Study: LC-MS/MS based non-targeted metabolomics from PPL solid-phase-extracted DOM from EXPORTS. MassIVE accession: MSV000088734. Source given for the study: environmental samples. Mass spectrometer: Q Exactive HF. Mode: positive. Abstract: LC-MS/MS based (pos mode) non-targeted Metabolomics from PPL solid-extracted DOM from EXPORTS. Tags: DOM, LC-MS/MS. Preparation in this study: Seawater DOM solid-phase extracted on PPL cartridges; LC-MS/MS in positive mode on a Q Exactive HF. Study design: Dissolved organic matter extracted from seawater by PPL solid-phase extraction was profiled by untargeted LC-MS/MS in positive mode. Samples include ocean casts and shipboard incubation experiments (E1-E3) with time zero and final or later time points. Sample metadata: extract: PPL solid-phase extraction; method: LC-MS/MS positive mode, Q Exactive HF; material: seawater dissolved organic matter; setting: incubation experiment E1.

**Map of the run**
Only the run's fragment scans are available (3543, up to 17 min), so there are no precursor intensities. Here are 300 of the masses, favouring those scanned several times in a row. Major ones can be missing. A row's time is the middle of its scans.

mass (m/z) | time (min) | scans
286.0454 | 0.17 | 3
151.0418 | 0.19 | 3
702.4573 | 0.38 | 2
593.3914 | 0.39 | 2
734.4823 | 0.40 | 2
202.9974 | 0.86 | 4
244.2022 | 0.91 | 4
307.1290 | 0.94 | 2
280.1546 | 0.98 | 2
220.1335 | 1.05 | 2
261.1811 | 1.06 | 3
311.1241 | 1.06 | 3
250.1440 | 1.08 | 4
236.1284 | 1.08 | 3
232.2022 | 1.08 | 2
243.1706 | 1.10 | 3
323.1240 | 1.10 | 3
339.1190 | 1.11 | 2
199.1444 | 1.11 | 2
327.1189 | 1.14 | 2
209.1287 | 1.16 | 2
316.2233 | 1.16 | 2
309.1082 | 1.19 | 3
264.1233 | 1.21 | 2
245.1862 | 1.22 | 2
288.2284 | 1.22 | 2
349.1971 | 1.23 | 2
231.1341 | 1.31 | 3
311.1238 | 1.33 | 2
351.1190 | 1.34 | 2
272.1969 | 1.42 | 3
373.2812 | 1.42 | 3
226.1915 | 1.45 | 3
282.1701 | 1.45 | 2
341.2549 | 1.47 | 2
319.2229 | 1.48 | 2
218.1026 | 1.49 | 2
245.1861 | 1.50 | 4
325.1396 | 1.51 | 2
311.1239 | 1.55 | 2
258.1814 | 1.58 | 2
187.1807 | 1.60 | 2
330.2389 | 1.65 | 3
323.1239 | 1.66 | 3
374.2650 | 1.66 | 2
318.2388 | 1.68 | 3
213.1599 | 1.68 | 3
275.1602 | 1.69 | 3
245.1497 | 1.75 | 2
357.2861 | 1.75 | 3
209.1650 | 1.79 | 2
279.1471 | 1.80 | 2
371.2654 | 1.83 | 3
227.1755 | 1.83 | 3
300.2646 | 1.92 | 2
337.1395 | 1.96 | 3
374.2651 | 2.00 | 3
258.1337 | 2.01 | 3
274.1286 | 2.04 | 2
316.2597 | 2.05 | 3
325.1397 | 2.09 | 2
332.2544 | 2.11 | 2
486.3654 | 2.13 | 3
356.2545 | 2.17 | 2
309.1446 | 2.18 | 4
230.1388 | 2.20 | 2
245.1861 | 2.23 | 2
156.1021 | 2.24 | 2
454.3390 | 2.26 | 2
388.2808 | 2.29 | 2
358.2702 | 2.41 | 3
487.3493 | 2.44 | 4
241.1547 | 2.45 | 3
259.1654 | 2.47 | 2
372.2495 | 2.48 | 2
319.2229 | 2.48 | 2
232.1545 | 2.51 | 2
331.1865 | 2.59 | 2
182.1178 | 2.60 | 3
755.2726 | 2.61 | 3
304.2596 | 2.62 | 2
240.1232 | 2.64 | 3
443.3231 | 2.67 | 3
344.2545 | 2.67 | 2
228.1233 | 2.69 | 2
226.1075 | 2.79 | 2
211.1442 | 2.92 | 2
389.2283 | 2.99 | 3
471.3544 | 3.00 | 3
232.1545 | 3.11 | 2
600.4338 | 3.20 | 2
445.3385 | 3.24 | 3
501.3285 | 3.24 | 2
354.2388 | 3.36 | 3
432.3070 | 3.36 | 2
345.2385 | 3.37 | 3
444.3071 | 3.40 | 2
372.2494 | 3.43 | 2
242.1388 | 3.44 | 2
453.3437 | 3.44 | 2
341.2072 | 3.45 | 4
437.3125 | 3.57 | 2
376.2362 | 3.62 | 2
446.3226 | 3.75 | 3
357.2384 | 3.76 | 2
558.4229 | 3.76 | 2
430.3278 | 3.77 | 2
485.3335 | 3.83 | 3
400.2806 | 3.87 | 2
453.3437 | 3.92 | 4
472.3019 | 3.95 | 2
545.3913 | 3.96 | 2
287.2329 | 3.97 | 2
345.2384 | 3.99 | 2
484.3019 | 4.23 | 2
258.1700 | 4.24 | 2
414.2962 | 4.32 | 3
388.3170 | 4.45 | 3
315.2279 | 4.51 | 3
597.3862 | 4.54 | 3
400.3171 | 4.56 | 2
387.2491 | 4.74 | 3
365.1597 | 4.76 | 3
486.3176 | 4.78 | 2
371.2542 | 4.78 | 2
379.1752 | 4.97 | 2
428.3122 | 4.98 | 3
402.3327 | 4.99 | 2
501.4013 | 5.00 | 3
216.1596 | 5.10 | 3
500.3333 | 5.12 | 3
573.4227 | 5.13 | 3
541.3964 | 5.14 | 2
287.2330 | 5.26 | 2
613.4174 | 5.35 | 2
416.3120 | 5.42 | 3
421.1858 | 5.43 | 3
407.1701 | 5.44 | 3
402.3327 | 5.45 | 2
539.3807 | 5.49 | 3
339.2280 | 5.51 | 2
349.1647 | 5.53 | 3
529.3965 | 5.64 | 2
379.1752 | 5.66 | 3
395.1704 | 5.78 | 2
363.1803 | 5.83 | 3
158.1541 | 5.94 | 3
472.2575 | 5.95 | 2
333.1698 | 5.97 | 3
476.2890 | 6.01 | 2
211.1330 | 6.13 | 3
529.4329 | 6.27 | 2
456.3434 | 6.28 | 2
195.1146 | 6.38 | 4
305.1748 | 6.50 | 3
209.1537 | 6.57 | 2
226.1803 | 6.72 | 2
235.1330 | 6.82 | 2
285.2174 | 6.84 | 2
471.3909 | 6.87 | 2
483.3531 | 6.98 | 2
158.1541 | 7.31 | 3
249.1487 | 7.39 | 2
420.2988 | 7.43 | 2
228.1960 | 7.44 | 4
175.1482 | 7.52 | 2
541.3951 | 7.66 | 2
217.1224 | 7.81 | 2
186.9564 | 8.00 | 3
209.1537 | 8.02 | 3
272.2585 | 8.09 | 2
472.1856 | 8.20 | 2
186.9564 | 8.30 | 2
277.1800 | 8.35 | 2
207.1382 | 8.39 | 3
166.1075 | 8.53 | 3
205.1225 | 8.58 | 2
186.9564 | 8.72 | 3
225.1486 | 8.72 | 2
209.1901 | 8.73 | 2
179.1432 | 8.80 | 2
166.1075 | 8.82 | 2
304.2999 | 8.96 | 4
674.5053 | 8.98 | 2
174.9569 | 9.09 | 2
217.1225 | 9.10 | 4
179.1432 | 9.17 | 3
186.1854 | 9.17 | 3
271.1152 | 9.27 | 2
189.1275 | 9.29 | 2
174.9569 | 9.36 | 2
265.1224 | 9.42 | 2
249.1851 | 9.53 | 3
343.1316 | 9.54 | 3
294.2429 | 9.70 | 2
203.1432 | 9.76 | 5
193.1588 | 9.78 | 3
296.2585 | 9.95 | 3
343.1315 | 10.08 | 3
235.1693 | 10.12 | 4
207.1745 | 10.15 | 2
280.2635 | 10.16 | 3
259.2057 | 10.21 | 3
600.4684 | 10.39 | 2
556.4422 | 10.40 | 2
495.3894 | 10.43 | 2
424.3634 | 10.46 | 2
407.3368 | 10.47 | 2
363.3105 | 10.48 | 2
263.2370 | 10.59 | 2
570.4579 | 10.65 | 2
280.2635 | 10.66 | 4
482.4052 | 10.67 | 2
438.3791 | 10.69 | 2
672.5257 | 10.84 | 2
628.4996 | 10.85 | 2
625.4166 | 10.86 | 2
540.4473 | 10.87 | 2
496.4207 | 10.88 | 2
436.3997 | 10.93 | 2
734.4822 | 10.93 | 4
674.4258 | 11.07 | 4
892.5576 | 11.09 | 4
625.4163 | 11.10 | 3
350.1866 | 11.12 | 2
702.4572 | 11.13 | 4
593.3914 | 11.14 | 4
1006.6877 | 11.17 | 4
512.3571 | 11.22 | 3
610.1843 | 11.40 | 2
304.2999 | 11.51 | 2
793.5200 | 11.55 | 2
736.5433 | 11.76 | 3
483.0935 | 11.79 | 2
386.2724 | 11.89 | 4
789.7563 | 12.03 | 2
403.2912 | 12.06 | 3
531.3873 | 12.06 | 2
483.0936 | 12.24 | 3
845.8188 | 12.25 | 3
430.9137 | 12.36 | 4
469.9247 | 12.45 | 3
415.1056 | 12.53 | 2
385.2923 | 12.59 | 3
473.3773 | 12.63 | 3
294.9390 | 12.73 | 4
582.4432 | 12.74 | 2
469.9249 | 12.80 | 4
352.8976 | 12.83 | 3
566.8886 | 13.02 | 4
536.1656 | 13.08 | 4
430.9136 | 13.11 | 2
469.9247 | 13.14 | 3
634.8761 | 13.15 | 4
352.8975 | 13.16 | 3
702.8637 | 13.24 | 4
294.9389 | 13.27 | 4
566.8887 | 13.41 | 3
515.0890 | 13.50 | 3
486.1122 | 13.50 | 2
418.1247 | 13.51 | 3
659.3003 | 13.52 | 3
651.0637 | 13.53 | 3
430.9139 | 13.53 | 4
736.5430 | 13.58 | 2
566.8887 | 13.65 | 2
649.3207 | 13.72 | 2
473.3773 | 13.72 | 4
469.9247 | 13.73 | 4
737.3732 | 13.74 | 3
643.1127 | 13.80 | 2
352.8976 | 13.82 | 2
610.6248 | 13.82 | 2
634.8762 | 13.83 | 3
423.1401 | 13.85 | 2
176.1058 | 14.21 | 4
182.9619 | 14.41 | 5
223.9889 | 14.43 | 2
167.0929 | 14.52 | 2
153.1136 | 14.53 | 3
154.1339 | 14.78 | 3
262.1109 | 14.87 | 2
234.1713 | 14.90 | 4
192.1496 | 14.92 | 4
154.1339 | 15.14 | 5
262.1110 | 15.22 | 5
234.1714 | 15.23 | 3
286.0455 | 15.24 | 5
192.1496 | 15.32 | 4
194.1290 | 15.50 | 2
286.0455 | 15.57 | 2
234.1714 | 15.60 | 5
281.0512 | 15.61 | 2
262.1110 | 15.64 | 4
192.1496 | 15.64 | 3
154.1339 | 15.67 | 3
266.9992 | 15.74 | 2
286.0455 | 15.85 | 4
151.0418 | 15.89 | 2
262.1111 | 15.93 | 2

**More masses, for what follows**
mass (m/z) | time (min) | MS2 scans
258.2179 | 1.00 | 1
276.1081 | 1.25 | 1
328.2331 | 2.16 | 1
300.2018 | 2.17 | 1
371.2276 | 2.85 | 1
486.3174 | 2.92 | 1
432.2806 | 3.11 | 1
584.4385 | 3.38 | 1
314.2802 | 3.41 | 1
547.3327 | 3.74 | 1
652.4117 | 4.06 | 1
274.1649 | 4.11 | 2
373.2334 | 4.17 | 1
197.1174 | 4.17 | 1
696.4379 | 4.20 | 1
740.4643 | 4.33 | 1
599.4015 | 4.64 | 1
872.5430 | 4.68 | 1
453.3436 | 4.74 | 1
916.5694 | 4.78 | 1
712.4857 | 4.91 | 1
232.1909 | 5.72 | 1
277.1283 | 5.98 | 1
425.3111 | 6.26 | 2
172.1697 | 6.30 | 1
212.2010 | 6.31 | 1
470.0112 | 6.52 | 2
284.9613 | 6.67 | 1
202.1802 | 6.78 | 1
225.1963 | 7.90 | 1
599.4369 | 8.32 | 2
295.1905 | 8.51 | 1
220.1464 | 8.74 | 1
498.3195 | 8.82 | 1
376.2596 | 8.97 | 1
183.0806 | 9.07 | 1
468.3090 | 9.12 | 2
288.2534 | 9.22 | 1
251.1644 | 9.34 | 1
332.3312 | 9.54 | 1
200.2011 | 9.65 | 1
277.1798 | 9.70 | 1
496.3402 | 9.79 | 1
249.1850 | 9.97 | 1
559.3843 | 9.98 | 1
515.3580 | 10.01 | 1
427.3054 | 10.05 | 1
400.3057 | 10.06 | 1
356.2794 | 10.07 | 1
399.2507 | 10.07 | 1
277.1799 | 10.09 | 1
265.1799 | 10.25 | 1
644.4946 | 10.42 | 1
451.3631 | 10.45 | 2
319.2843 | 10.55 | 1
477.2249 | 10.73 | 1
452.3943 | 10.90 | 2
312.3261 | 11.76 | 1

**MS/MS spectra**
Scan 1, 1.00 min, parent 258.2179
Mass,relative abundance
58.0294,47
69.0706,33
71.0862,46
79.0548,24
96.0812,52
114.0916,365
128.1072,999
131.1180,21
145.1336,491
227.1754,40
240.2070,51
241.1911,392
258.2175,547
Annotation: Tentatively 6-amino-N-[6-(methylamino)-6-oxohexyl]hexanamide, CNC(=O)CCCCCNC(=O)CCCCCN (C13H27N3O2, [M+H]+). (p = 0.57).
Possible structures for C13H27N3O2 [M+H]+ (probability): 6-amino-N-[6-(methylamino)-6-oxohexyl]hexanamide, CNC(=O)CCCCCNC(=O)CCCCCN 57%; not listed 43%
Fragment ions: 258.2175 = C13H28N3O2+ (precursor); 241.1911 = C13H25N2O2+ (loss of NH3); 240.2070 = C13H26N3O+ (loss of H2O); 145.1336 = C7H17N2O+; 128.1072 = C7H14NO+; 114.0916 = C6H12NO+; 96.0812 = C6H10N+; 71.0862 = C5H11+; 58.0294 = C2H4NO+

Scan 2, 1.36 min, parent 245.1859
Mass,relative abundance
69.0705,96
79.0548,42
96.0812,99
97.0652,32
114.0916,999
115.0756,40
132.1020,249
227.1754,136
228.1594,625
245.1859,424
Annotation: Likely N-(6-aminohexanoyl)-6-aminohexanoic acid, NCCCCCC(=O)NCCCCCC(=O)O (C12H24N2O3, [M+H]+). (p = 0.74). Likely class: Fatty Acyls.
Possible structures for C12H24N2O3 [M+H]+ (probability): N-(6-aminohexanoyl)-6-aminohexanoic acid, NCCCCCC(=O)NCCCCCC(=O)O 74%; not listed 26%
Fragment ions: 245.1859 = C12H25N2O3+ (precursor); 228.1594 = C12H22NO3+ (loss of NH3); 227.1754 = C12H23N2O2+ (loss of H2O); 132.1020 = C6H14NO2+; 114.0916 = C6H12NO+; 96.0812 = C6H10N+; 79.0548 = C6H7+; 69.0705 = C5H9+

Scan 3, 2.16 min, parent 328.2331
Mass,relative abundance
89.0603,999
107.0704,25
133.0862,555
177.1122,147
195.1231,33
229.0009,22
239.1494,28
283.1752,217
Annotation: Tentatively CCOCCOCCOCCOCCOCCOCCO (C14H30O7, [M+NH4]+). (p = 0.62). Likely class: Organooxygen compounds.
Possible structures for C14H30O7 [M+NH4]+ (probability): CCOCCOCCOCCOCCOCCOCCO 62%; not listed 38%
Fragment ions: 283.1752 = C12H27O7+ (loss of C2H7N); 177.1122 = C8H17O4+; 133.0862 = C6H13O3+; 89.0603 = C4H9O2+

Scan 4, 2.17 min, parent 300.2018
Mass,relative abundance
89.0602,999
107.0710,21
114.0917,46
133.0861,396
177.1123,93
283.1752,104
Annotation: Best structure, with high confidence: Hexaethylene glycol, OCCOCCOCCOCCOCCOCCO (C12H26O7, [M+NH4]+). (p = 0.94). Likely class: Organooxygen compounds.
Possible structures for C12H26O7 [M+NH4]+ (probability): Hexaethylene glycol, OCCOCCOCCOCCOCCOCCO 94%; not listed 6%
Fragment ions: 283.1752 = C12H27O7+ (loss of NH3); 133.0861 = C6H13O3+; 89.0602 = C4H9O2+

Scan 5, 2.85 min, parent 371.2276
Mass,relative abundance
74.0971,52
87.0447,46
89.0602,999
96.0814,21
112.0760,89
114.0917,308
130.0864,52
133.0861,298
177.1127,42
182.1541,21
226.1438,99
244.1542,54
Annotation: Likely Octaethylene glycol, OCCOCCOCCOCCOCCOCCOCCOCCO (C16H34O9, [M+H]+). (p = 0.85). Likely class: Organooxygen compounds.
Possible structures for C16H34O9 [M+H]+ (probability): Octaethylene glycol, OCCOCCOCCOCCOCCOCCOCCOCCO 85%; not listed 15%
Fragment ions: 177.1127 = C8H17O4+; 133.0861 = C6H13O3+; 89.0602 = C4H9O2+; 87.0447 = C4H7O2+

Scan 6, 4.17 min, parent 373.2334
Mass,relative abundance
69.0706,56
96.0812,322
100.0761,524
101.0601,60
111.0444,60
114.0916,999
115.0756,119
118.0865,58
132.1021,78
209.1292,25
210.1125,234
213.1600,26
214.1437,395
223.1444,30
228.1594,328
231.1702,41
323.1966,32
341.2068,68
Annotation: Tentatively O=C(O)CCCCCNC(=O)CCCCC(=O)NCCCCCC(=O)O or a related isomer (C18H32N2O6, [M+H]+). (p = 0.52). Likely class: Carboxylic acids and derivatives.
Possible structures for C18H32N2O6 [M+H]+ (probability): O=C(O)CCCCCNC(=O)CCCCC(=O)NCCCCCC(=O)O 8%; O=C(O)CCCCCNC(=O)CCCCCNC(=O)CCCCC(=O)O (in silico) 3%; not listed 89%
Fragment ions: 231.1702 = C11H23N2O3+; 228.1594 = C12H22NO3+; 214.1437 = C11H20NO3+; 210.1125 = C11H16NO3+; 132.1021 = C6H14NO2+; 118.0865 = C5H12NO2+; 115.0756 = C6H11O2+; 114.0916 = C6H12NO+; 111.0444 = C6H7O2+; 101.0601 = C5H9O2+; 100.0761 = C5H10NO+; 96.0812 = C6H10N+; 69.0706 = C5H9+

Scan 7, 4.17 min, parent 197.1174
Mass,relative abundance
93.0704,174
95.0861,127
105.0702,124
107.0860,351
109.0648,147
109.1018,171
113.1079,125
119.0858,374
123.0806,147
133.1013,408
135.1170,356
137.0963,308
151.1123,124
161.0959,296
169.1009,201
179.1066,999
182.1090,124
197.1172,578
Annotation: Level 3: C11H16O3 | [M+H]+ | Loliolide or isomer | CC1(C)CC(O)CC2(C)OC(=O)C=C12. Class: Organoheterocyclic compounds / Benzofurans.
Fragment ions: 197.1172 = C11H17O3+ (precursor); 179.1066 = C11H15O2+ (loss of H2O); 161.0959 = C11H13O+ (loss of 2 H2O); 151.1123 = C10H15O+ (loss of CH2O2); 137.0963 = C9H13O+ (loss of C2H4O2); 135.1170 = C10H15+ (loss of CH2O3); 133.1013 = C10H13+ (loss of CH2O2 + H2O); 123.0806 = C8H11O+ (loss of C3H6O2); 119.0858 = C9H11+ (loss of C2H6O3); 109.1018 = C8H13+ (loss of C3H4O3); 109.0648 = C7H9O+ (loss of C4H8O2); 107.0860 = C8H11+ (loss of C3H6O3); 105.0702 = C8H9+ (loss of C3H8O3); 95.0861 = C7H11+; 93.0704 = C7H9+

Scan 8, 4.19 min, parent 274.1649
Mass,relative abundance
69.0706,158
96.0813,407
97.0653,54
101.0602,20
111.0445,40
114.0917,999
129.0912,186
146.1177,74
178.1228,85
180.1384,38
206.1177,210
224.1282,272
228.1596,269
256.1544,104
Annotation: Tentatively 6-[(6-methoxy-6-oxohexyl)amino]-6-oxohexanoic acid, COC(=O)CCCCCNC(=O)CCCCC(=O)O (C13H23NO5, [M+H]+). (p = 0.67). Likely class: Fatty Acyls.
Possible structures for C13H23NO5 [M+H]+ (probability): 6-[(6-methoxy-6-oxohexyl)amino]-6-oxohexanoic acid, COC(=O)CCCCCNC(=O)CCCCC(=O)O 67%; not listed 33%
Fragment ions: 256.1544 = C13H22NO4+ (loss of H2O); 228.1596 = C12H22NO3+ (loss of CH2O2); 224.1282 = C12H18NO3+; 206.1177 = C12H16NO2+; 178.1228 = C11H16NO+; 146.1177 = C7H16NO2+; 129.0912 = C7H13O2+; 114.0917 = C6H12NO+; 111.0445 = C6H7O2+; 97.0653 = C6H9O+; 96.0813 = C6H10N+; 69.0706 = C5H9+

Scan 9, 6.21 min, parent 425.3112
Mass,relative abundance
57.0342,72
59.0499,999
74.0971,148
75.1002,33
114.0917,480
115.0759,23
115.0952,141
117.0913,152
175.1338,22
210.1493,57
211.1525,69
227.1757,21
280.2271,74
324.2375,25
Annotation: [M+H]+ of C21H44O8; probably PPG (7), CC(O)COC(C)COC(C)COC(C)COC(C)COC(C)COC(C)CO or a near isomer. (p = 0.87). Likely class: Organooxygen compounds.
Possible structures for C21H44O8 [M+H]+ (probability): PPG (7), CC(O)COC(C)COC(C)COC(C)COC(C)COC(C)COC(C)CO 48%; not listed 52%
Fragment ions: 117.0913 = C6H13O2+; 59.0499 = C3H7O+; 57.0342 = C3H5O+

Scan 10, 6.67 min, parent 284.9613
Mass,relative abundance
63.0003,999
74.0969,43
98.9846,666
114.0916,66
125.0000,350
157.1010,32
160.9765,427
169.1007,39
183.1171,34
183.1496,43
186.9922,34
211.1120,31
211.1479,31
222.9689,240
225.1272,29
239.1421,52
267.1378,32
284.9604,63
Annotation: Putatively Tris(2-chloroethyl) phosphate (C6H12Cl3O4P, [M+H]+): O=P(OCCCl)(OCCCl)OCCCl. Belongs to Organic phosphoric acids and derivatives.

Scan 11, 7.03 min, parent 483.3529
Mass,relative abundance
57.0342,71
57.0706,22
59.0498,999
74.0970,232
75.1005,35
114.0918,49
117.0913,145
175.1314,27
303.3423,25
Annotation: [M+H]+ of C24H50O9; probably PPG (8), CC(O)COC(C)COC(C)COC(C)COC(C)COC(C)COC(C)COC(C)CO or a near isomer. (p = 0.78). Likely class: Organooxygen compounds.
Possible structures for C24H50O9 [M+H]+ (probability): PPG (8), CC(O)COC(C)COC(C)COC(C)COC(C)COC(C)COC(C)COC(C)CO 43%; CC(O)COC(C)COC(C)COC(C)COCC(C)OCC(C)OCC(C)OCC(C)O 6%; not listed 51%
Fragment ions: 117.0913 = C6H13O2+; 59.0498 = C3H7O+; 57.0342 = C3H5O+

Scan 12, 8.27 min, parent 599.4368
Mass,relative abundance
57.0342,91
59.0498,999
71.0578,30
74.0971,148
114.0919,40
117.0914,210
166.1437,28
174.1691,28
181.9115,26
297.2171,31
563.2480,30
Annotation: [M+H]+ of C30H62O11; probably PPG (10), CC(O)COC(C)COC(C)COC(C)COC(C)COC(C)COC(C)COC(C)COC(C)COC(C)CO or a near isomer. (p = 0.85). Likely class: Organooxygen compounds.
Possible structures for C30H62O11 [M+H]+ (probability): PPG (10), CC(O)COC(C)COC(C)COC(C)COC(C)COC(C)COC(C)COC(C)COC(C)COC(C)CO 45%; CC(O)COC(C)COC(C)COC(C)COC(C)COCC(C)OCC(C)OCC(C)OCC(C)OCC(C)O 11%; not listed 44%
Fragment ions: 117.0914 = C6H13O2+; 59.0498 = C3H7O+; 57.0342 = C3H5O+

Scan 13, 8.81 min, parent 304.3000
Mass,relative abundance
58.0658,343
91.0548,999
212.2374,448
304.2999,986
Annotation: Benzododecinium, CCCCCCCCCCCC[N+](C)(C)Cc1ccccc1 or a close isomer (C21H38N, [M]+). (p = 0.97). Likely class: Benzene and substituted derivatives.
Fragment ions: 304.2999 = C21H38N+ (precursor); 212.2374 = C14H30N+ (loss of C7H8); 91.0548 = C7H7+; 58.0658 = C3H8N+

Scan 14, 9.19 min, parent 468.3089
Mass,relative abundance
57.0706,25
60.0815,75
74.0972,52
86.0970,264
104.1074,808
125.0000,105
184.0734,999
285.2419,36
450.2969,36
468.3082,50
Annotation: lysophosphatidylcholine; LPC 14:0; C22H46NO7P; [M+H]+.
Fragment ions: 468.3082 = C22H47NO7P+ (precursor); 184.0734 = C5H15NO4P+; 125.0000 = C2H6O4P+; 104.1074 = C5H14NO+; 86.0970 = C5H12N+; 74.0972 = C4H12N+; 60.0815 = C3H10N+

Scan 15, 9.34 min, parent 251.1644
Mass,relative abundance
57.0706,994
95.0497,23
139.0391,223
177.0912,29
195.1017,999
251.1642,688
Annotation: Likely 3,5-Di-Tert-Butyl-4-Hydroxybenzoic Acid, CC(C)(C)c1cc(C(=O)O)cc(C(C)(C)C)c1O (C15H22O3, [M+H]+). (p = 0.71). Likely class: Benzene and substituted derivatives.
Possible structures for C15H22O3 [M+H]+ (probability): 3,5-Di-Tert-Butyl-4-Hydroxybenzoic Acid, CC(C)(C)c1cc(C(=O)O)cc(C(C)(C)C)c1O 71%; not listed 29%
Fragment ions: 251.1642 = C15H23O3+ (precursor); 195.1017 = C11H15O3+ (loss of C4H8); 139.0391 = C7H7O3+; 57.0706 = C4H9+

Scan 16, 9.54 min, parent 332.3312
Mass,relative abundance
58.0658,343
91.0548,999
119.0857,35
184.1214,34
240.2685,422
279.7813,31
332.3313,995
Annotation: Benzyl-dimethyl-tetradecylammonium, CCCCCCCCCCCCCC[N+](C)(C)Cc1ccccc1 or a close isomer (C23H42N, [M]+). (p = 0.96). Likely class: Benzene and substituted derivatives.
Fragment ions: 332.3313 = C23H42N+ (precursor); 240.2685 = C16H34N+ (loss of C7H8); 91.0548 = C7H7+; 58.0658 = C3H8N+

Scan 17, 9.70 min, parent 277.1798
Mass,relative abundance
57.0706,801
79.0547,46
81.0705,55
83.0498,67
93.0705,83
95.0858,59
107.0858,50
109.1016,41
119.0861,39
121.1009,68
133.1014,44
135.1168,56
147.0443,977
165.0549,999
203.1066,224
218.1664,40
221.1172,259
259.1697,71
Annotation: Tentatively 3,5-Di-tert-butyl-4-hydroxycinnamic acid, (E)-, CC(C)(C)c1cc(C=CC(=O)O)cc(C(C)(C)C)c1O (C17H24O3, [M+H]+). (p = 0.69). Likely class: Cinnamic acids and derivatives.
Possible structures for C17H24O3 [M+H]+ (probability): 3,5-Di-tert-butyl-4-hydroxycinnamic acid, (E)-, CC(C)(C)c1cc(C=CC(=O)O)cc(C(C)(C)C)c1O 69%; 6,8-ditert-butyl-2-hydroxy-2,3-dihydrochromen-4-one, CC(C)(C)c1cc2c(c(C(C)(C)C)c1)OC(O)CC2=O 4%; not listed 27%
Fragment ions: 259.1697 = C17H23O2+ (loss of H2O); 221.1172 = C13H17O3+ (loss of C4H8); 203.1066 = C13H15O2+ (loss of C4H10O); 165.0549 = C9H9O3+; 147.0443 = C9H7O2+; 135.1168 = C10H15+; 133.1014 = C10H13+; 121.1009 = C9H13+; 109.1016 = C8H13+; 107.0858 = C8H11+; 95.0858 = C7H11+; 93.0705 = C7H9+; 83.0498 = C5H7O+; 81.0705 = C6H9+; 79.0547 = C6H7+; 57.0706 = C4H9+

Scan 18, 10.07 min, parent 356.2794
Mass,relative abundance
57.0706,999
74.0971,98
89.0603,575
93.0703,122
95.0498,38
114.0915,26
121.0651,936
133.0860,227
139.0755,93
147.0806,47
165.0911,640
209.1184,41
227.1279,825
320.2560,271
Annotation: Likely CC(C)(C)CC(C)(C)c1ccc(OCCOCCOCCO)cc1 (C20H34O4, [M+NH4]+). (p = 0.72). Likely class: Benzene and substituted derivatives.
Possible structures for C20H34O4 [M+NH4]+ (probability): CC(C)(C)CC(C)(C)c1ccc(OCCOCCOCCO)cc1 72%; not listed 28%
Fragment ions: 227.1279 = C12H19O4+; 165.0911 = C10H13O2+; 147.0806 = C10H11O+; 139.0755 = C8H11O2+; 121.0651 = C8H9O+; 93.0703 = C7H9+; 57.0706 = C4H9+

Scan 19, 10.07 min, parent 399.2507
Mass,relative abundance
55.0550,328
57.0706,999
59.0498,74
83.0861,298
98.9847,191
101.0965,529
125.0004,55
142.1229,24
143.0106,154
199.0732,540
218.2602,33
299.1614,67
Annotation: Tri(butoxyethyl)phosphate, C18H39O7P, [M+H]+, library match (level 2). SMILES CCCCOCCOP(=O)(OCCOCCCC)OCCOCCCC. Compound class: Organic phosphoric acids and derivatives.
Fragment ions: 199.0732 = C6H16O5P+; 143.0106 = C2H8O5P+; 125.0004 = C2H6O4P+; 101.0965 = C6H13O+; 98.9847 = H4O4P+; 83.0861 = C6H11+; 59.0498 = C3H7O+; 57.0706 = C4H9+; 55.0550 = C4H7+

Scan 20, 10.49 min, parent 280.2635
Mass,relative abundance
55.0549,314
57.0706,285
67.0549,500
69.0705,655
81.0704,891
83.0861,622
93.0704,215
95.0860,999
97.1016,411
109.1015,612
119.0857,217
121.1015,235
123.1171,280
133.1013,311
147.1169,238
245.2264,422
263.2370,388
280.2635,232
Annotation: A weak lead: FA 18:2 amide, C18H33NO, [M+H]+. (p = 0.66).
Fragment ions: 280.2635 = C18H34NO+ (precursor); 263.2370 = C18H31O+ (loss of NH3); 245.2264 = C18H29+ (loss of H2O + NH3); 147.1169 = C11H15+; 133.1013 = C10H13+; 123.1171 = C9H15+; 121.1015 = C9H13+; 119.0857 = C9H11+; 109.1015 = C8H13+; 97.1016 = C7H13+; 95.0860 = C7H11+; 93.0704 = C7H9+; 83.0861 = C6H11+; 81.0704 = C6H9+; 69.0705 = C5H9+; 67.0549 = C5H7+; 57.0706 = C4H9+; 55.0549 = C4H7+

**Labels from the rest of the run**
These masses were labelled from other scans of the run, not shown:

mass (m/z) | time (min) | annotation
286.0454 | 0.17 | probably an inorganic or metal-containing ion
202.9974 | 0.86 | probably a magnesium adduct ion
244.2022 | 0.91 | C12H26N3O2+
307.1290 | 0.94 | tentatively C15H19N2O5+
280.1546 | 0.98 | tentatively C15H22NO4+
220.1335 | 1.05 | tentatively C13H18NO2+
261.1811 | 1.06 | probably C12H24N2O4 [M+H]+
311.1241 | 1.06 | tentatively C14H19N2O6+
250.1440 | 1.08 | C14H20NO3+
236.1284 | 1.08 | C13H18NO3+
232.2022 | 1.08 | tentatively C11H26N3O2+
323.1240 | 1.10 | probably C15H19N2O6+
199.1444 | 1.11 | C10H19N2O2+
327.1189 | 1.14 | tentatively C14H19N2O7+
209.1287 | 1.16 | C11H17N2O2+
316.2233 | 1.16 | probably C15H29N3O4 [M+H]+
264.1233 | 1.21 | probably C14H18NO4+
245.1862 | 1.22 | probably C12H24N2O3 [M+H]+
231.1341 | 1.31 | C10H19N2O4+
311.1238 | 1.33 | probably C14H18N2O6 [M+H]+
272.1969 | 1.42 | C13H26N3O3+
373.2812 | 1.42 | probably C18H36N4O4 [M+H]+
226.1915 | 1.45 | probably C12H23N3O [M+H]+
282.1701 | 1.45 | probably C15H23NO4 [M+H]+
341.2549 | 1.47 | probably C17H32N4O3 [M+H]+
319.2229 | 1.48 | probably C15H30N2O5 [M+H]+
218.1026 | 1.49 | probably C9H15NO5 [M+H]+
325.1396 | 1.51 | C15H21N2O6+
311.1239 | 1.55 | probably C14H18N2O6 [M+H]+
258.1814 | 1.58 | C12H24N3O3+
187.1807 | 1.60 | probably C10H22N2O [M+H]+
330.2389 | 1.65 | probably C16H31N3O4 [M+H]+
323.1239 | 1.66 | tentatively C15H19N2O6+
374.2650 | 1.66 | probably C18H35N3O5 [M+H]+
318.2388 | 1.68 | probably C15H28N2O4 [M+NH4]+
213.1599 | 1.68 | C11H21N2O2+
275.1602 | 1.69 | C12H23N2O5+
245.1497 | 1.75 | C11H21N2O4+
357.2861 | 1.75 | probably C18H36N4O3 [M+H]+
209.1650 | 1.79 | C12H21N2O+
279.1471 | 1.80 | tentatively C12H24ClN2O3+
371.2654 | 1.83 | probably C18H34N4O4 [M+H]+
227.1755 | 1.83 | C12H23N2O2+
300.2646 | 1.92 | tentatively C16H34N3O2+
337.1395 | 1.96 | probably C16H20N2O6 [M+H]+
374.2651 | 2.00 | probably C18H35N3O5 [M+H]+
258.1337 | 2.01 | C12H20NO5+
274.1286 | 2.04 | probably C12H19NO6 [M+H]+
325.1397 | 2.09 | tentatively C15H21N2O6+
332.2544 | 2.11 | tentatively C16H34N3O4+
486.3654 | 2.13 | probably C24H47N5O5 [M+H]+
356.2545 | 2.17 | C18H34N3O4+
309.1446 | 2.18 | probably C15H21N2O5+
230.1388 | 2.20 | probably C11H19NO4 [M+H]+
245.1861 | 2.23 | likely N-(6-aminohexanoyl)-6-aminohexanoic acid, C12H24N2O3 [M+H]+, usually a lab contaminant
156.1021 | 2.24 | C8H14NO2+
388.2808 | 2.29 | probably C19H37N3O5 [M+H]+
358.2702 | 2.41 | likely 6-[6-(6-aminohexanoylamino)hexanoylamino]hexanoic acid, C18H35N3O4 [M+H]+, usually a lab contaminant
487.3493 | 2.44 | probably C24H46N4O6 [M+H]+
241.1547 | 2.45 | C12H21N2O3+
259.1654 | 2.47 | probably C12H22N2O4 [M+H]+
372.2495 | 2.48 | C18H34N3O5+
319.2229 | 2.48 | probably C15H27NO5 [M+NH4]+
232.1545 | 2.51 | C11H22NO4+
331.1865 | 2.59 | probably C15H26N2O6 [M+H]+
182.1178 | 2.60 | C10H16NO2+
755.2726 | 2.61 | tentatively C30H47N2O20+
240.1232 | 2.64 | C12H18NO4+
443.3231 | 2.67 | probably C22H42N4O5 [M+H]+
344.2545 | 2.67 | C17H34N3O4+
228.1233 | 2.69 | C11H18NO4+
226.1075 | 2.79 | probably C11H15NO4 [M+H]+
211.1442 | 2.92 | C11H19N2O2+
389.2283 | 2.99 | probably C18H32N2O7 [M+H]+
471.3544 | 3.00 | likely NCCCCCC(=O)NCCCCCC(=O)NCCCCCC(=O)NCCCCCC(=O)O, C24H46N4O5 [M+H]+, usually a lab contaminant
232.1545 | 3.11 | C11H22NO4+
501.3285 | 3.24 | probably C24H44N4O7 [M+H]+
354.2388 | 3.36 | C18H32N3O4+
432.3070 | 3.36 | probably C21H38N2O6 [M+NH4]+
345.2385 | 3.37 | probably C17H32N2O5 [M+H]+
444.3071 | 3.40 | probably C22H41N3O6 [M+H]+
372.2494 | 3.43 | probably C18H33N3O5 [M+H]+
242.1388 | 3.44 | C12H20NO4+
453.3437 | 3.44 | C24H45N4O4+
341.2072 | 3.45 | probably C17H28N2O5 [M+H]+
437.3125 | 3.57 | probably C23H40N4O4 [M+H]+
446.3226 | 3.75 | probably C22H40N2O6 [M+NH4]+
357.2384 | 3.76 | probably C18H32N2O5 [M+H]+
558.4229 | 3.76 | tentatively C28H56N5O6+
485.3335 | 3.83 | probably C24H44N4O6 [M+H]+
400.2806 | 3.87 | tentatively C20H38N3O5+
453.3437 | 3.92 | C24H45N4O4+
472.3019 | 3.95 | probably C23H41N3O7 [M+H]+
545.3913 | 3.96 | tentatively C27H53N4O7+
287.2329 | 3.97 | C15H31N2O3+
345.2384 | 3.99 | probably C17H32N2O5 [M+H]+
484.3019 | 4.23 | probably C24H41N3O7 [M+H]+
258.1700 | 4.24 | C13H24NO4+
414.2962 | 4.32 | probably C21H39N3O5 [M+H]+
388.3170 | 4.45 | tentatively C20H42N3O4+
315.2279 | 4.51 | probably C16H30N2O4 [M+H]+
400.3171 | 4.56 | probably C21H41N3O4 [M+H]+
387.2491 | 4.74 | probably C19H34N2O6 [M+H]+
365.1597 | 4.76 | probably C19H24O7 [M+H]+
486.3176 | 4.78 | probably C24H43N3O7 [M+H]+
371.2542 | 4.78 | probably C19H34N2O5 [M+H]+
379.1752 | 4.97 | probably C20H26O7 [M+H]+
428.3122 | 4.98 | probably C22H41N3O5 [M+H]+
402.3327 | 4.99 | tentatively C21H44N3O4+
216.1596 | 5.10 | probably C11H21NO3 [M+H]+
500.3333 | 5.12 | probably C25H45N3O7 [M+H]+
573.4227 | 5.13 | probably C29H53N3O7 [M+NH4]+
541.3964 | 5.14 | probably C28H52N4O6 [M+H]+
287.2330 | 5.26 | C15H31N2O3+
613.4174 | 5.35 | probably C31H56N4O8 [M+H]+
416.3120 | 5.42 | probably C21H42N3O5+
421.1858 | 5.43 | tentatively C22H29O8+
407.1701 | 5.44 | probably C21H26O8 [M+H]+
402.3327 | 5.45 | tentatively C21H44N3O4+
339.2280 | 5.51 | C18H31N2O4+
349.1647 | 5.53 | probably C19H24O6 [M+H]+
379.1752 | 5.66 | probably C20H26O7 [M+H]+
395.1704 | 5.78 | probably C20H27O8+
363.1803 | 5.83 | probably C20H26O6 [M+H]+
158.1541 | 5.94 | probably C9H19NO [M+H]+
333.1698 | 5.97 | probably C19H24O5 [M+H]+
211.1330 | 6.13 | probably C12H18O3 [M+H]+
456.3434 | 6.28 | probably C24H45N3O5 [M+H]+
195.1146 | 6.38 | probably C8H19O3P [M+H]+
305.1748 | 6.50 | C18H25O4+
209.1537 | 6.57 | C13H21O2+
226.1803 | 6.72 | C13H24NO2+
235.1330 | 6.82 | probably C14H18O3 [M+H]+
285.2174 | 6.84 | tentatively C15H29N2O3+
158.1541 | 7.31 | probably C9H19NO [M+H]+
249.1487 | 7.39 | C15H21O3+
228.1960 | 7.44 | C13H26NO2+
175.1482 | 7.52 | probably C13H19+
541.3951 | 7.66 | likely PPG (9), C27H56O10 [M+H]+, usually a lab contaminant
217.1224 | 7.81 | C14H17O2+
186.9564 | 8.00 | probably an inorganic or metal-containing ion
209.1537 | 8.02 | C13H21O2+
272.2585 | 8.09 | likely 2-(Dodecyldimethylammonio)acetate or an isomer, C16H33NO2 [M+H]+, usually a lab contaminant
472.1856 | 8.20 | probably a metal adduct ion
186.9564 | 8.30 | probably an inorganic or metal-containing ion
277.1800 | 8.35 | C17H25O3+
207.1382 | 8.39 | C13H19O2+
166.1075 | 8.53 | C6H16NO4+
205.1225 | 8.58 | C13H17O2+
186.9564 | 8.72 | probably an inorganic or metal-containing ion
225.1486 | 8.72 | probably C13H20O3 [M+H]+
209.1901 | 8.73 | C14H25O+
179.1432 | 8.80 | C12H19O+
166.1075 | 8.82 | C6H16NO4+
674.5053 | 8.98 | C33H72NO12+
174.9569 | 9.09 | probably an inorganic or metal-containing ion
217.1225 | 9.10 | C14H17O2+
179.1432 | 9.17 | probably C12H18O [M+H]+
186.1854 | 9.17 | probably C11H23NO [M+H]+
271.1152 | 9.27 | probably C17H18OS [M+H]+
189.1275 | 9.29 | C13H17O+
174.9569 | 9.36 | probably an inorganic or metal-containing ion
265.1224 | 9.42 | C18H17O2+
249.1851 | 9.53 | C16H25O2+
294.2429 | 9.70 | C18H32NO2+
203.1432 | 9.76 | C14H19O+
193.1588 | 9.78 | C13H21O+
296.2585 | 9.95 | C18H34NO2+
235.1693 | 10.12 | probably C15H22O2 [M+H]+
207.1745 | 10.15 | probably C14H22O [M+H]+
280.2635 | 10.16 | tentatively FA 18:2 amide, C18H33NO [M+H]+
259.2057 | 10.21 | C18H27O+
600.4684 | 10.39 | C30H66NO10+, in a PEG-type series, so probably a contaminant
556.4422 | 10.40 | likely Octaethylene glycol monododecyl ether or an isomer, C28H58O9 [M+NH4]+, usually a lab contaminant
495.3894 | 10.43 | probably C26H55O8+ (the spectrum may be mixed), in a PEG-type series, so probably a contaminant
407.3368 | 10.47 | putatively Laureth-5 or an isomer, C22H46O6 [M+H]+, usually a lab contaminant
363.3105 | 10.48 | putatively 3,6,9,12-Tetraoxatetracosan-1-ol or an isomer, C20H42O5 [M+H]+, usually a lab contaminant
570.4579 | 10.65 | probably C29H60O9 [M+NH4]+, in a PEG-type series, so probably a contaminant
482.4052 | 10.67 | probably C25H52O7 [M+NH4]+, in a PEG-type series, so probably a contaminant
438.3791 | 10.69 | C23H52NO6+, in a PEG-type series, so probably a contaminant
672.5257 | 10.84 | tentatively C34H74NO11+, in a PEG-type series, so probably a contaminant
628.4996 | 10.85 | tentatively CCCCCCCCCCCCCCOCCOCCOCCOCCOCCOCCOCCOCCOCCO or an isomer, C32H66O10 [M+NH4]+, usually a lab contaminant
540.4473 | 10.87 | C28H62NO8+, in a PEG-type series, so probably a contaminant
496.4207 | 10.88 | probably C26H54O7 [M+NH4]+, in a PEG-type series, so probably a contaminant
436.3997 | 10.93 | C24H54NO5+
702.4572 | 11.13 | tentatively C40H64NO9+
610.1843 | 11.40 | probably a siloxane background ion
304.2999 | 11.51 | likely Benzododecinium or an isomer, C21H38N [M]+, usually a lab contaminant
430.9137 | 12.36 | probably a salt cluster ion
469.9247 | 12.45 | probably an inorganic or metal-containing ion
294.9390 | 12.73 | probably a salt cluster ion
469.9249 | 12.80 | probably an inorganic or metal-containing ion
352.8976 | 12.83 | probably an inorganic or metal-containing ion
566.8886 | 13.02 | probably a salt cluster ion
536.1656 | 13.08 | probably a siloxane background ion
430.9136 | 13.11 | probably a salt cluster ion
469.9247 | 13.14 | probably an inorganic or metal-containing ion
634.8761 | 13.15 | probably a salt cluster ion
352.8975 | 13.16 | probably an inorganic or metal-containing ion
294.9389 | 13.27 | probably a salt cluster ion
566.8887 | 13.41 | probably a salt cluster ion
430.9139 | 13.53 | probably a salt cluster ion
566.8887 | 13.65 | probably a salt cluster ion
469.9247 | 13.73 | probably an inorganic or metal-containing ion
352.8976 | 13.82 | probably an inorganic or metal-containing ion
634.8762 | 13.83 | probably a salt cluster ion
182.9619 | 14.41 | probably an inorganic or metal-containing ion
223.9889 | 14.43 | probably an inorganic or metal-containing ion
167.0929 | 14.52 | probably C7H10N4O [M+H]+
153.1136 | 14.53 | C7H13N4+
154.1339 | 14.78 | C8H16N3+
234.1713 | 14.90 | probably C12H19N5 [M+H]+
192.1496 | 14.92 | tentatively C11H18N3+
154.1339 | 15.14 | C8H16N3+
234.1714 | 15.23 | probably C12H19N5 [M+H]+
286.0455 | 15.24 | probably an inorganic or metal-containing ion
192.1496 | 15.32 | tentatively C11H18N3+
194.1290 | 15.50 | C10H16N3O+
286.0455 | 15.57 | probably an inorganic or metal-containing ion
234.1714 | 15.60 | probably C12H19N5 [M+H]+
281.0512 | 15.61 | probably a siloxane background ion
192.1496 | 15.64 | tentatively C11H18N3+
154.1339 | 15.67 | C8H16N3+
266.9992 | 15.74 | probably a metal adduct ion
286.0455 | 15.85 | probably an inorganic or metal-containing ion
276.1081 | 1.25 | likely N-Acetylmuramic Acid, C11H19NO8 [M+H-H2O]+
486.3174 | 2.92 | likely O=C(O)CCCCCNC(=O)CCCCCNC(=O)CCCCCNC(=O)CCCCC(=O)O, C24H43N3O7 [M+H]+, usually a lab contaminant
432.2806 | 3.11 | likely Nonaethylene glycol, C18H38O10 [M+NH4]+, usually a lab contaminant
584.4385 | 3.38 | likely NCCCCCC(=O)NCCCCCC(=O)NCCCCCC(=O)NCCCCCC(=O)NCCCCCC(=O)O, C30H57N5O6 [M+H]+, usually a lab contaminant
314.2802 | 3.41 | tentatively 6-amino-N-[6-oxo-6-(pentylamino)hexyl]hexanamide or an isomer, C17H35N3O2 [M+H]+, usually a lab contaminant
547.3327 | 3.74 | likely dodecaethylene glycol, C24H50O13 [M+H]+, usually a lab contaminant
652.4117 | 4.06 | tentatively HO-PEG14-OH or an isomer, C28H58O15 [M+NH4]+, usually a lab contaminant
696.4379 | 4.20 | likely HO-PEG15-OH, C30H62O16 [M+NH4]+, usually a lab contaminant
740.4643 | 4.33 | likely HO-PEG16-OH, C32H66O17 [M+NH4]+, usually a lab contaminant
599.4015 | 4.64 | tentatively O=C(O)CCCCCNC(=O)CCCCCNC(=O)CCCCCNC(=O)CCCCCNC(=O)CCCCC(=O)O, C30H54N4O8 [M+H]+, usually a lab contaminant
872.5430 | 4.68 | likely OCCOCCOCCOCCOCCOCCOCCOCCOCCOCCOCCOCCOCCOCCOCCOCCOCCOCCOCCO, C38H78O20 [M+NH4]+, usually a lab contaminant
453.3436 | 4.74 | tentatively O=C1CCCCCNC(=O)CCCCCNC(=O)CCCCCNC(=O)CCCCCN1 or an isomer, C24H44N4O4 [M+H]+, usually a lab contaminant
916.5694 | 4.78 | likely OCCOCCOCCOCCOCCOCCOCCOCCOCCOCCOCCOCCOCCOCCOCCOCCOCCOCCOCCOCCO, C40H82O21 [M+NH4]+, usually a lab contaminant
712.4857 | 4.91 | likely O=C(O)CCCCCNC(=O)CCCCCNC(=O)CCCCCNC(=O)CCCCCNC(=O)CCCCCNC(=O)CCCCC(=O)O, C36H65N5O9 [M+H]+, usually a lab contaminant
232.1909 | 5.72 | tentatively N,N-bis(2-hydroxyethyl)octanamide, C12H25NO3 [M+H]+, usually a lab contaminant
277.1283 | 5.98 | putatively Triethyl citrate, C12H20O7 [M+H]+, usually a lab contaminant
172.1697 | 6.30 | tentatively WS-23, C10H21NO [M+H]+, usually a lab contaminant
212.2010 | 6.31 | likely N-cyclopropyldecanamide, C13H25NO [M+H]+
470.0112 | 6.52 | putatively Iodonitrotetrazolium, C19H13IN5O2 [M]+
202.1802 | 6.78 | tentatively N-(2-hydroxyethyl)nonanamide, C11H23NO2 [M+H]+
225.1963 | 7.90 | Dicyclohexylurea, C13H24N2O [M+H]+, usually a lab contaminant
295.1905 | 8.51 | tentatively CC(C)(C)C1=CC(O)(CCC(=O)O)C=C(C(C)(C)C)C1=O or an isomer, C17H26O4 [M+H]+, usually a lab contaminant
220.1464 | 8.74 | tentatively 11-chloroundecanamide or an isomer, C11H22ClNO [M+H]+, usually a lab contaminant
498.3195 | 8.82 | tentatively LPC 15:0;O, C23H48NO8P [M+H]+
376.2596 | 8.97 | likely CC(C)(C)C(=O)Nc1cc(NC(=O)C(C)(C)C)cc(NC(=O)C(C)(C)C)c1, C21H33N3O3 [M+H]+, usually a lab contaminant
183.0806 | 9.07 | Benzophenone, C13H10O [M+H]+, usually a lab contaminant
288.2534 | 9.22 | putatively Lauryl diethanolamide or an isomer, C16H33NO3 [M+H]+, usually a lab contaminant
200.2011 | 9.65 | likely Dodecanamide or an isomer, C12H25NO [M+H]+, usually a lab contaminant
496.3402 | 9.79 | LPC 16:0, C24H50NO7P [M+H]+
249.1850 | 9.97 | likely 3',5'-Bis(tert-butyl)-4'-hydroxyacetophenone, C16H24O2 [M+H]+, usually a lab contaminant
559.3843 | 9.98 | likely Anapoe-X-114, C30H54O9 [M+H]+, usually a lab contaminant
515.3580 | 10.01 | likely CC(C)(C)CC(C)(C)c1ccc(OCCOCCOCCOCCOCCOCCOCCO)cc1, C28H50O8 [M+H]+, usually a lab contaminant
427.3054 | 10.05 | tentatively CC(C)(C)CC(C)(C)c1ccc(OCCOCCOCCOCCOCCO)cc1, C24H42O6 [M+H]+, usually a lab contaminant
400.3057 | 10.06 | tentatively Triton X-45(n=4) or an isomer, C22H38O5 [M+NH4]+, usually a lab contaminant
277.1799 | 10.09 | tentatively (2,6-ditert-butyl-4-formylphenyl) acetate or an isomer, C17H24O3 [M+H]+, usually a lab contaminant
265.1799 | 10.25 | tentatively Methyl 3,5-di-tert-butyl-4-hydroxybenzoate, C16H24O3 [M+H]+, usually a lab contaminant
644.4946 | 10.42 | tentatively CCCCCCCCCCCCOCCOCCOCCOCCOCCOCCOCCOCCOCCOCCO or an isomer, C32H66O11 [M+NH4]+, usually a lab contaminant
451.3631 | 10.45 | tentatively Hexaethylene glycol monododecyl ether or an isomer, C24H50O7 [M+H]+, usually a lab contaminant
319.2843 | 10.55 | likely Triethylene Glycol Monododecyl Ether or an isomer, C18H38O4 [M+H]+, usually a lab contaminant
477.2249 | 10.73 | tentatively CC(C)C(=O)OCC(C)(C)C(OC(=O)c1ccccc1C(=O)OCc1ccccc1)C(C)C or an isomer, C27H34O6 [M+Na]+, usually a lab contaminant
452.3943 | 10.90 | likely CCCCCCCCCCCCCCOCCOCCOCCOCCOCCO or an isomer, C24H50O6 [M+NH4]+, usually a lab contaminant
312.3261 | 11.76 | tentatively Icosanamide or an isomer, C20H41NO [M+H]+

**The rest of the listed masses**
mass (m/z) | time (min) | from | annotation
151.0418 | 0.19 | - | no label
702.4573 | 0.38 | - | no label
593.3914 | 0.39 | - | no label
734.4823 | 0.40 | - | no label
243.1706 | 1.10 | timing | probably [M+H-H2O]+ of the molecule that gives 261.1811 (C12H24N2O4)
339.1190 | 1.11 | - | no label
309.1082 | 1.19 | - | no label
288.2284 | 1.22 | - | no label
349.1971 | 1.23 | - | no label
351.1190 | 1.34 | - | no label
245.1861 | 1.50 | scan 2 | likely N-(6-aminohexanoyl)-6-aminohexanoic acid, C12H24N2O3 [M+H]+, usually a lab contaminant
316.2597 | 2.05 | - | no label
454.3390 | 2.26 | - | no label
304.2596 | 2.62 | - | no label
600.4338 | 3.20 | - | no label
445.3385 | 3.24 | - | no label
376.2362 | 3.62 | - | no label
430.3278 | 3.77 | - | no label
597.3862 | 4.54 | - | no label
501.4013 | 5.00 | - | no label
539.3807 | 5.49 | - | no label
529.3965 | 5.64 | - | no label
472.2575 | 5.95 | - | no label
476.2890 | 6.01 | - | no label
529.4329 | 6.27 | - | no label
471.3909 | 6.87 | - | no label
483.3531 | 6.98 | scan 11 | likely PPG (8) or an isomer, C24H50O9 [M+H]+, usually a lab contaminant
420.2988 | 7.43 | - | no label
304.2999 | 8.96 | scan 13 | Benzododecinium or an isomer, C21H38N [M]+, usually a lab contaminant
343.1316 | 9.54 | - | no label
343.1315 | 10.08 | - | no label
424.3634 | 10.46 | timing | probably [M+NH4]+ of the molecule that gives 407.3368 (putatively Laureth-5 or an isomer), usually a lab contaminant
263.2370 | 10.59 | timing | probably [M+H-NH3]+ of the molecule that gives 280.2635 (tentatively FA 18:2 amide)
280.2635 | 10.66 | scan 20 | tentatively FA 18:2 amide, C18H33NO [M+H]+
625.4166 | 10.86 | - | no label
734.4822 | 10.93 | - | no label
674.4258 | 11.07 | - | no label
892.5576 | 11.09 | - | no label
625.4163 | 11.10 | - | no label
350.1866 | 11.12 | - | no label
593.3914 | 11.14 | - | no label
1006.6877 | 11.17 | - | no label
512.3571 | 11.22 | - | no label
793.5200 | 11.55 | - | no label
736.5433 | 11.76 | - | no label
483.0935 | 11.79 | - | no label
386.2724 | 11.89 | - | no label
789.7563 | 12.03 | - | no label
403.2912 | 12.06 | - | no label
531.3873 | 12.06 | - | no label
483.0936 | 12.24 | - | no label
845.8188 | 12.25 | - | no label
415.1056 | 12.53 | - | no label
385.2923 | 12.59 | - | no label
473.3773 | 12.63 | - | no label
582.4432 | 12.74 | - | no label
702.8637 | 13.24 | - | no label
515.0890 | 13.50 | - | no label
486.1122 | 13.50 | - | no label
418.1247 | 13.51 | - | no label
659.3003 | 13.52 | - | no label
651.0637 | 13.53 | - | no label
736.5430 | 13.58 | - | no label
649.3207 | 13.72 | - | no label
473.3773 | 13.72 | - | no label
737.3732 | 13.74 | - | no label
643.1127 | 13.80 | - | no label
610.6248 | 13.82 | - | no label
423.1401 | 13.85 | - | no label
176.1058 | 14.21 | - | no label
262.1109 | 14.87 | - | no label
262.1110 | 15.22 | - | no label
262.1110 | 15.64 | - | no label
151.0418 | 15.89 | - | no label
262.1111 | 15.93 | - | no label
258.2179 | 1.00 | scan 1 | tentatively 6-amino-N-[6-(methylamino)-6-oxohexyl]hexanamide, C13H27N3O2 [M+H]+, usually a lab contaminant
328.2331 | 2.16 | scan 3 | tentatively CCOCCOCCOCCOCCOCCOCCO, C14H30O7 [M+NH4]+, usually a lab contaminant
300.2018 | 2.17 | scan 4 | Hexaethylene glycol, C12H26O7 [M+NH4]+, usually a lab contaminant
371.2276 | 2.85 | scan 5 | likely Octaethylene glycol, C16H34O9 [M+H]+, usually a lab contaminant
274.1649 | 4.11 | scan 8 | tentatively 6-[(6-methoxy-6-oxohexyl)amino]-6-oxohexanoic acid, C13H23NO5 [M+H]+, usually a lab contaminant
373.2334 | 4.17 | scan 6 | tentatively O=C(O)CCCCCNC(=O)CCCCC(=O)NCCCCCC(=O)O or an isomer, C18H32N2O6 [M+H]+, usually a lab contaminant
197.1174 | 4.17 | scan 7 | tentatively Loliolide or an isomer, C11H16O3 [M+H]+
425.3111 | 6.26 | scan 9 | likely PPG (7) or an isomer, C21H44O8 [M+H]+, usually a lab contaminant
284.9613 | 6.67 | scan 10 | putatively Tris(2-chloroethyl) phosphate, C6H12Cl3O4P [M+H]+, usually a lab contaminant
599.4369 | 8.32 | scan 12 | likely PPG (10) or an isomer, C30H62O11 [M+H]+, usually a lab contaminant
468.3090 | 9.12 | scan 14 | LPC 14:0, C22H46NO7P [M+H]+
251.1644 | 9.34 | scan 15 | likely 3,5-Di-Tert-Butyl-4-Hydroxybenzoic Acid, C15H22O3 [M+H]+, usually a lab contaminant
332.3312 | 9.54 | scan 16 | Benzyl-dimethyl-tetradecylammonium or an isomer, C23H42N [M]+, usually a lab contaminant
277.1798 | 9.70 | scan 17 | tentatively 3,5-Di-tert-butyl-4-hydroxycinnamic acid, (E)-, C17H24O3 [M+H]+, usually a lab contaminant
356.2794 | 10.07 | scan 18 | likely CC(C)(C)CC(C)(C)c1ccc(OCCOCCOCCO)cc1, C20H34O4 [M+NH4]+, usually a lab contaminant
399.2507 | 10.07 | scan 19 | putatively Tri(butoxyethyl)phosphate, C18H39O7P [M+H]+, usually a lab contaminant

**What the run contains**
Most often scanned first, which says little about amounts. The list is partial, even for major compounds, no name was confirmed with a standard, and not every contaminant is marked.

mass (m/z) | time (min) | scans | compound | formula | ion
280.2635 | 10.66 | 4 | tentatively FA 18:2 amide | C18H33NO | [M+H]+
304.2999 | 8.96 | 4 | Benzododecinium or an isomer, usually a lab contaminant | C21H38N | [M]+
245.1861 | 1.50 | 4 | likely N-(6-aminohexanoyl)-6-aminohexanoic acid, usually a lab contaminant | C12H24N2O3 | [M+H]+
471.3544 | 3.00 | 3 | likely NCCCCCC(=O)NCCCCCC(=O)NCCCCCC(=O)NCCCCCC(=O)O, usually a lab contaminant | C24H46N4O5 | [M+H]+
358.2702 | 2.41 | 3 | likely 6-[6-(6-aminohexanoylamino)hexanoylamino]hexanoic acid, usually a lab contaminant | C18H35N3O4 | [M+H]+
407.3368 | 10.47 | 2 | putatively Laureth-5 or an isomer, usually a lab contaminant | C22H46O6 | [M+H]+
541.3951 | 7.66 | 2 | likely PPG (9), usually a lab contaminant | C27H56O10 | [M+H]+
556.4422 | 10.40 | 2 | likely Octaethylene glycol monododecyl ether or an isomer, usually a lab contaminant | C28H58O9 | [M+NH4]+
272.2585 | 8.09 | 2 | likely 2-(Dodecyldimethylammonio)acetate or an isomer, usually a lab contaminant | C16H33NO2 | [M+H]+
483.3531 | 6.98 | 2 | likely PPG (8) or an isomer, usually a lab contaminant | C24H50O9 | [M+H]+
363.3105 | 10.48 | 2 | putatively 3,6,9,12-Tetraoxatetracosan-1-ol or an isomer, usually a lab contaminant | C20H42O5 | [M+H]+
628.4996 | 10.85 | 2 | tentatively CCCCCCCCCCCCCCOCCOCCOCCOCCOCCOCCOCCOCCOCCO or an isomer, usually a lab contaminant | C32H66O10 | [M+NH4]+
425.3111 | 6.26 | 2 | likely PPG (7) or an isomer, usually a lab contaminant | C21H44O8 | [M+H]+
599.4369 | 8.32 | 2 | likely PPG (10) or an isomer, usually a lab contaminant | C30H62O11 | [M+H]+
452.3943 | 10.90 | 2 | likely CCCCCCCCCCCCCCOCCOCCOCCOCCOCCO or an isomer, usually a lab contaminant | C24H50O6 | [M+NH4]+
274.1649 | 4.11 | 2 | tentatively 6-[(6-methoxy-6-oxohexyl)amino]-6-oxohexanoic acid, usually a lab contaminant | C13H23NO5 | [M+H]+
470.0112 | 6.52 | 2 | putatively Iodonitrotetrazolium | C19H13IN5O2 | [M]+
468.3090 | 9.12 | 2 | LPC 14:0 | C22H46NO7P | [M+H]+
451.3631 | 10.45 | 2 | tentatively Hexaethylene glycol monododecyl ether or an isomer, usually a lab contaminant | C24H50O7 | [M+H]+
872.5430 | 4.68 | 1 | likely OCCOCCOCCOCCOCCOCCOCCOCCOCCOCCOCCOCCOCCOCCOCCOCCOCCOCCOCCO, usually a lab contaminant | C38H78O20 | [M+NH4]+
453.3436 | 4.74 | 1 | tentatively O=C1CCCCCNC(=O)CCCCCNC(=O)CCCCCNC(=O)CCCCCN1 or an isomer, usually a lab contaminant | C24H44N4O4 | [M+H]+
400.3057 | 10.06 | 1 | tentatively Triton X-45(n=4) or an isomer, usually a lab contaminant | C22H38O5 | [M+NH4]+
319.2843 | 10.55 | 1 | likely Triethylene Glycol Monododecyl Ether or an isomer, usually a lab contaminant | C18H38O4 | [M+H]+
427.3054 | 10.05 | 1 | tentatively CC(C)(C)CC(C)(C)c1ccc(OCCOCCOCCOCCOCCO)cc1, usually a lab contaminant | C24H42O6 | [M+H]+
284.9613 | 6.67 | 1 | putatively Tris(2-chloroethyl) phosphate, usually a lab contaminant | C6H12Cl3O4P | [M+H]+
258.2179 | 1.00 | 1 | tentatively 6-amino-N-[6-(methylamino)-6-oxohexyl]hexanamide, usually a lab contaminant | C13H27N3O2 | [M+H]+
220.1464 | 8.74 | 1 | tentatively 11-chloroundecanamide or an isomer, usually a lab contaminant | C11H22ClNO | [M+H]+
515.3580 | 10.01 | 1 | likely CC(C)(C)CC(C)(C)c1ccc(OCCOCCOCCOCCOCCOCCOCCO)cc1, usually a lab contaminant | C28H50O8 | [M+H]+
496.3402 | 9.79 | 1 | LPC 16:0 | C24H50NO7P | [M+H]+
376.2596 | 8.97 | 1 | likely CC(C)(C)C(=O)Nc1cc(NC(=O)C(C)(C)C)cc(NC(=O)C(C)(C)C)c1, usually a lab contaminant | C21H33N3O3 | [M+H]+
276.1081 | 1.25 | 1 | likely N-Acetylmuramic Acid | C11H19NO8 | [M+H-H2O]+
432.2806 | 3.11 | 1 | likely Nonaethylene glycol, usually a lab contaminant | C18H38O10 | [M+NH4]+
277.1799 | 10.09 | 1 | tentatively (2,6-ditert-butyl-4-formylphenyl) acetate or an isomer, usually a lab contaminant | C17H24O3 | [M+H]+
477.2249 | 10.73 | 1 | tentatively CC(C)C(=O)OCC(C)(C)C(OC(=O)c1ccccc1C(=O)OCc1ccccc1)C(C)C or an isomer, usually a lab contaminant | C27H34O6 | [M+Na]+
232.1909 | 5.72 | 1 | tentatively N,N-bis(2-hydroxyethyl)octanamide, usually a lab contaminant | C12H25NO3 | [M+H]+
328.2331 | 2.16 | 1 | tentatively CCOCCOCCOCCOCCOCCOCCO, usually a lab contaminant | C14H30O7 | [M+NH4]+
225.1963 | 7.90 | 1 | Dicyclohexylurea, usually a lab contaminant | C13H24N2O | [M+H]+
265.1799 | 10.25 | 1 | tentatively Methyl 3,5-di-tert-butyl-4-hydroxybenzoate, usually a lab contaminant | C16H24O3 | [M+H]+
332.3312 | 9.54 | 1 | Benzyl-dimethyl-tetradecylammonium or an isomer, usually a lab contaminant | C23H42N | [M]+
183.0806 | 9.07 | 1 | Benzophenone, usually a lab contaminant | C13H10O | [M+H]+
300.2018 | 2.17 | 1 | Hexaethylene glycol, usually a lab contaminant | C12H26O7 | [M+NH4]+
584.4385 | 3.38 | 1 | likely NCCCCCC(=O)NCCCCCC(=O)NCCCCCC(=O)NCCCCCC(=O)NCCCCCC(=O)O, usually a lab contaminant | C30H57N5O6 | [M+H]+
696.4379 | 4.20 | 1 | likely HO-PEG15-OH, usually a lab contaminant | C30H62O16 | [M+NH4]+
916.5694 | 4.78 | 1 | likely OCCOCCOCCOCCOCCOCCOCCOCCOCCOCCOCCOCCOCCOCCOCCOCCOCCOCCOCCOCCO, usually a lab contaminant | C40H82O21 | [M+NH4]+
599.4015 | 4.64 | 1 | tentatively O=C(O)CCCCCNC(=O)CCCCCNC(=O)CCCCCNC(=O)CCCCCNC(=O)CCCCC(=O)O, usually a lab contaminant | C30H54N4O8 | [M+H]+
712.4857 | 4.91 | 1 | likely O=C(O)CCCCCNC(=O)CCCCCNC(=O)CCCCCNC(=O)CCCCCNC(=O)CCCCCNC(=O)CCCCC(=O)O, usually a lab contaminant | C36H65N5O9 | [M+H]+
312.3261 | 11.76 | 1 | tentatively Icosanamide or an isomer | C20H41NO | [M+H]+
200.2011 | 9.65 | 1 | likely Dodecanamide or an isomer, usually a lab contaminant | C12H25NO | [M+H]+
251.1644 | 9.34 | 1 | likely 3,5-Di-Tert-Butyl-4-Hydroxybenzoic Acid, usually a lab contaminant | C15H22O3 | [M+H]+
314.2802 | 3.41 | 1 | tentatively 6-amino-N-[6-oxo-6-(pentylamino)hexyl]hexanamide or an isomer, usually a lab contaminant | C17H35N3O2 | [M+H]+
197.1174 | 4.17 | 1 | tentatively Loliolide or an isomer | C11H16O3 | [M+H]+
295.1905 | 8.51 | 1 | tentatively CC(C)(C)C1=CC(O)(CCC(=O)O)C=C(C(C)(C)C)C1=O or an isomer, usually a lab contaminant | C17H26O4 | [M+H]+
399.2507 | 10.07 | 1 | putatively Tri(butoxyethyl)phosphate, usually a lab contaminant | C18H39O7P | [M+H]+
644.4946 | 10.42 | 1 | tentatively CCCCCCCCCCCCOCCOCCOCCOCCOCCOCCOCCOCCOCCOCCO or an isomer, usually a lab contaminant | C32H66O11 | [M+NH4]+
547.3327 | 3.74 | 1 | likely dodecaethylene glycol, usually a lab contaminant | C24H50O13 | [M+H]+
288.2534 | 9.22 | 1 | putatively Lauryl diethanolamide or an isomer, usually a lab contaminant | C16H33NO3 | [M+H]+
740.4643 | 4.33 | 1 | likely HO-PEG16-OH, usually a lab contaminant | C32H66O17 | [M+NH4]+
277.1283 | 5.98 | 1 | putatively Triethyl citrate, usually a lab contaminant | C12H20O7 | [M+H]+
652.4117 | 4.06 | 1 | tentatively HO-PEG14-OH or an isomer, usually a lab contaminant | C28H58O15 | [M+NH4]+
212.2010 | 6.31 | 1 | likely N-cyclopropyldecanamide | C13H25NO | [M+H]+
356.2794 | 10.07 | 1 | likely CC(C)(C)CC(C)(C)c1ccc(OCCOCCOCCO)cc1, usually a lab contaminant | C20H34O4 | [M+NH4]+
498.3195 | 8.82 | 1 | tentatively LPC 15:0;O | C23H48NO8P | [M+H]+
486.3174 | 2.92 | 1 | likely O=C(O)CCCCCNC(=O)CCCCCNC(=O)CCCCCNC(=O)CCCCC(=O)O, usually a lab contaminant | C24H43N3O7 | [M+H]+
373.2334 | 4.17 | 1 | tentatively O=C(O)CCCCCNC(=O)CCCCC(=O)NCCCCCC(=O)O or an isomer, usually a lab contaminant | C18H32N2O6 | [M+H]+
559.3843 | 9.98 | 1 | likely Anapoe-X-114, usually a lab contaminant | C30H54O9 | [M+H]+
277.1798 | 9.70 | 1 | tentatively 3,5-Di-tert-butyl-4-hydroxycinnamic acid, (E)-, usually a lab contaminant | C17H24O3 | [M+H]+
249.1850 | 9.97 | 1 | likely 3',5'-Bis(tert-butyl)-4'-hydroxyacetophenone, usually a lab contaminant | C16H24O2 | [M+H]+
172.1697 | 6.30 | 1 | tentatively WS-23, usually a lab contaminant | C10H21NO | [M+H]+
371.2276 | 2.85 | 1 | likely Octaethylene glycol, usually a lab contaminant | C16H34O9 | [M+H]+
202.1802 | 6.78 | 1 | tentatively N-(2-hydroxyethyl)nonanamide | C11H23NO2 | [M+H]+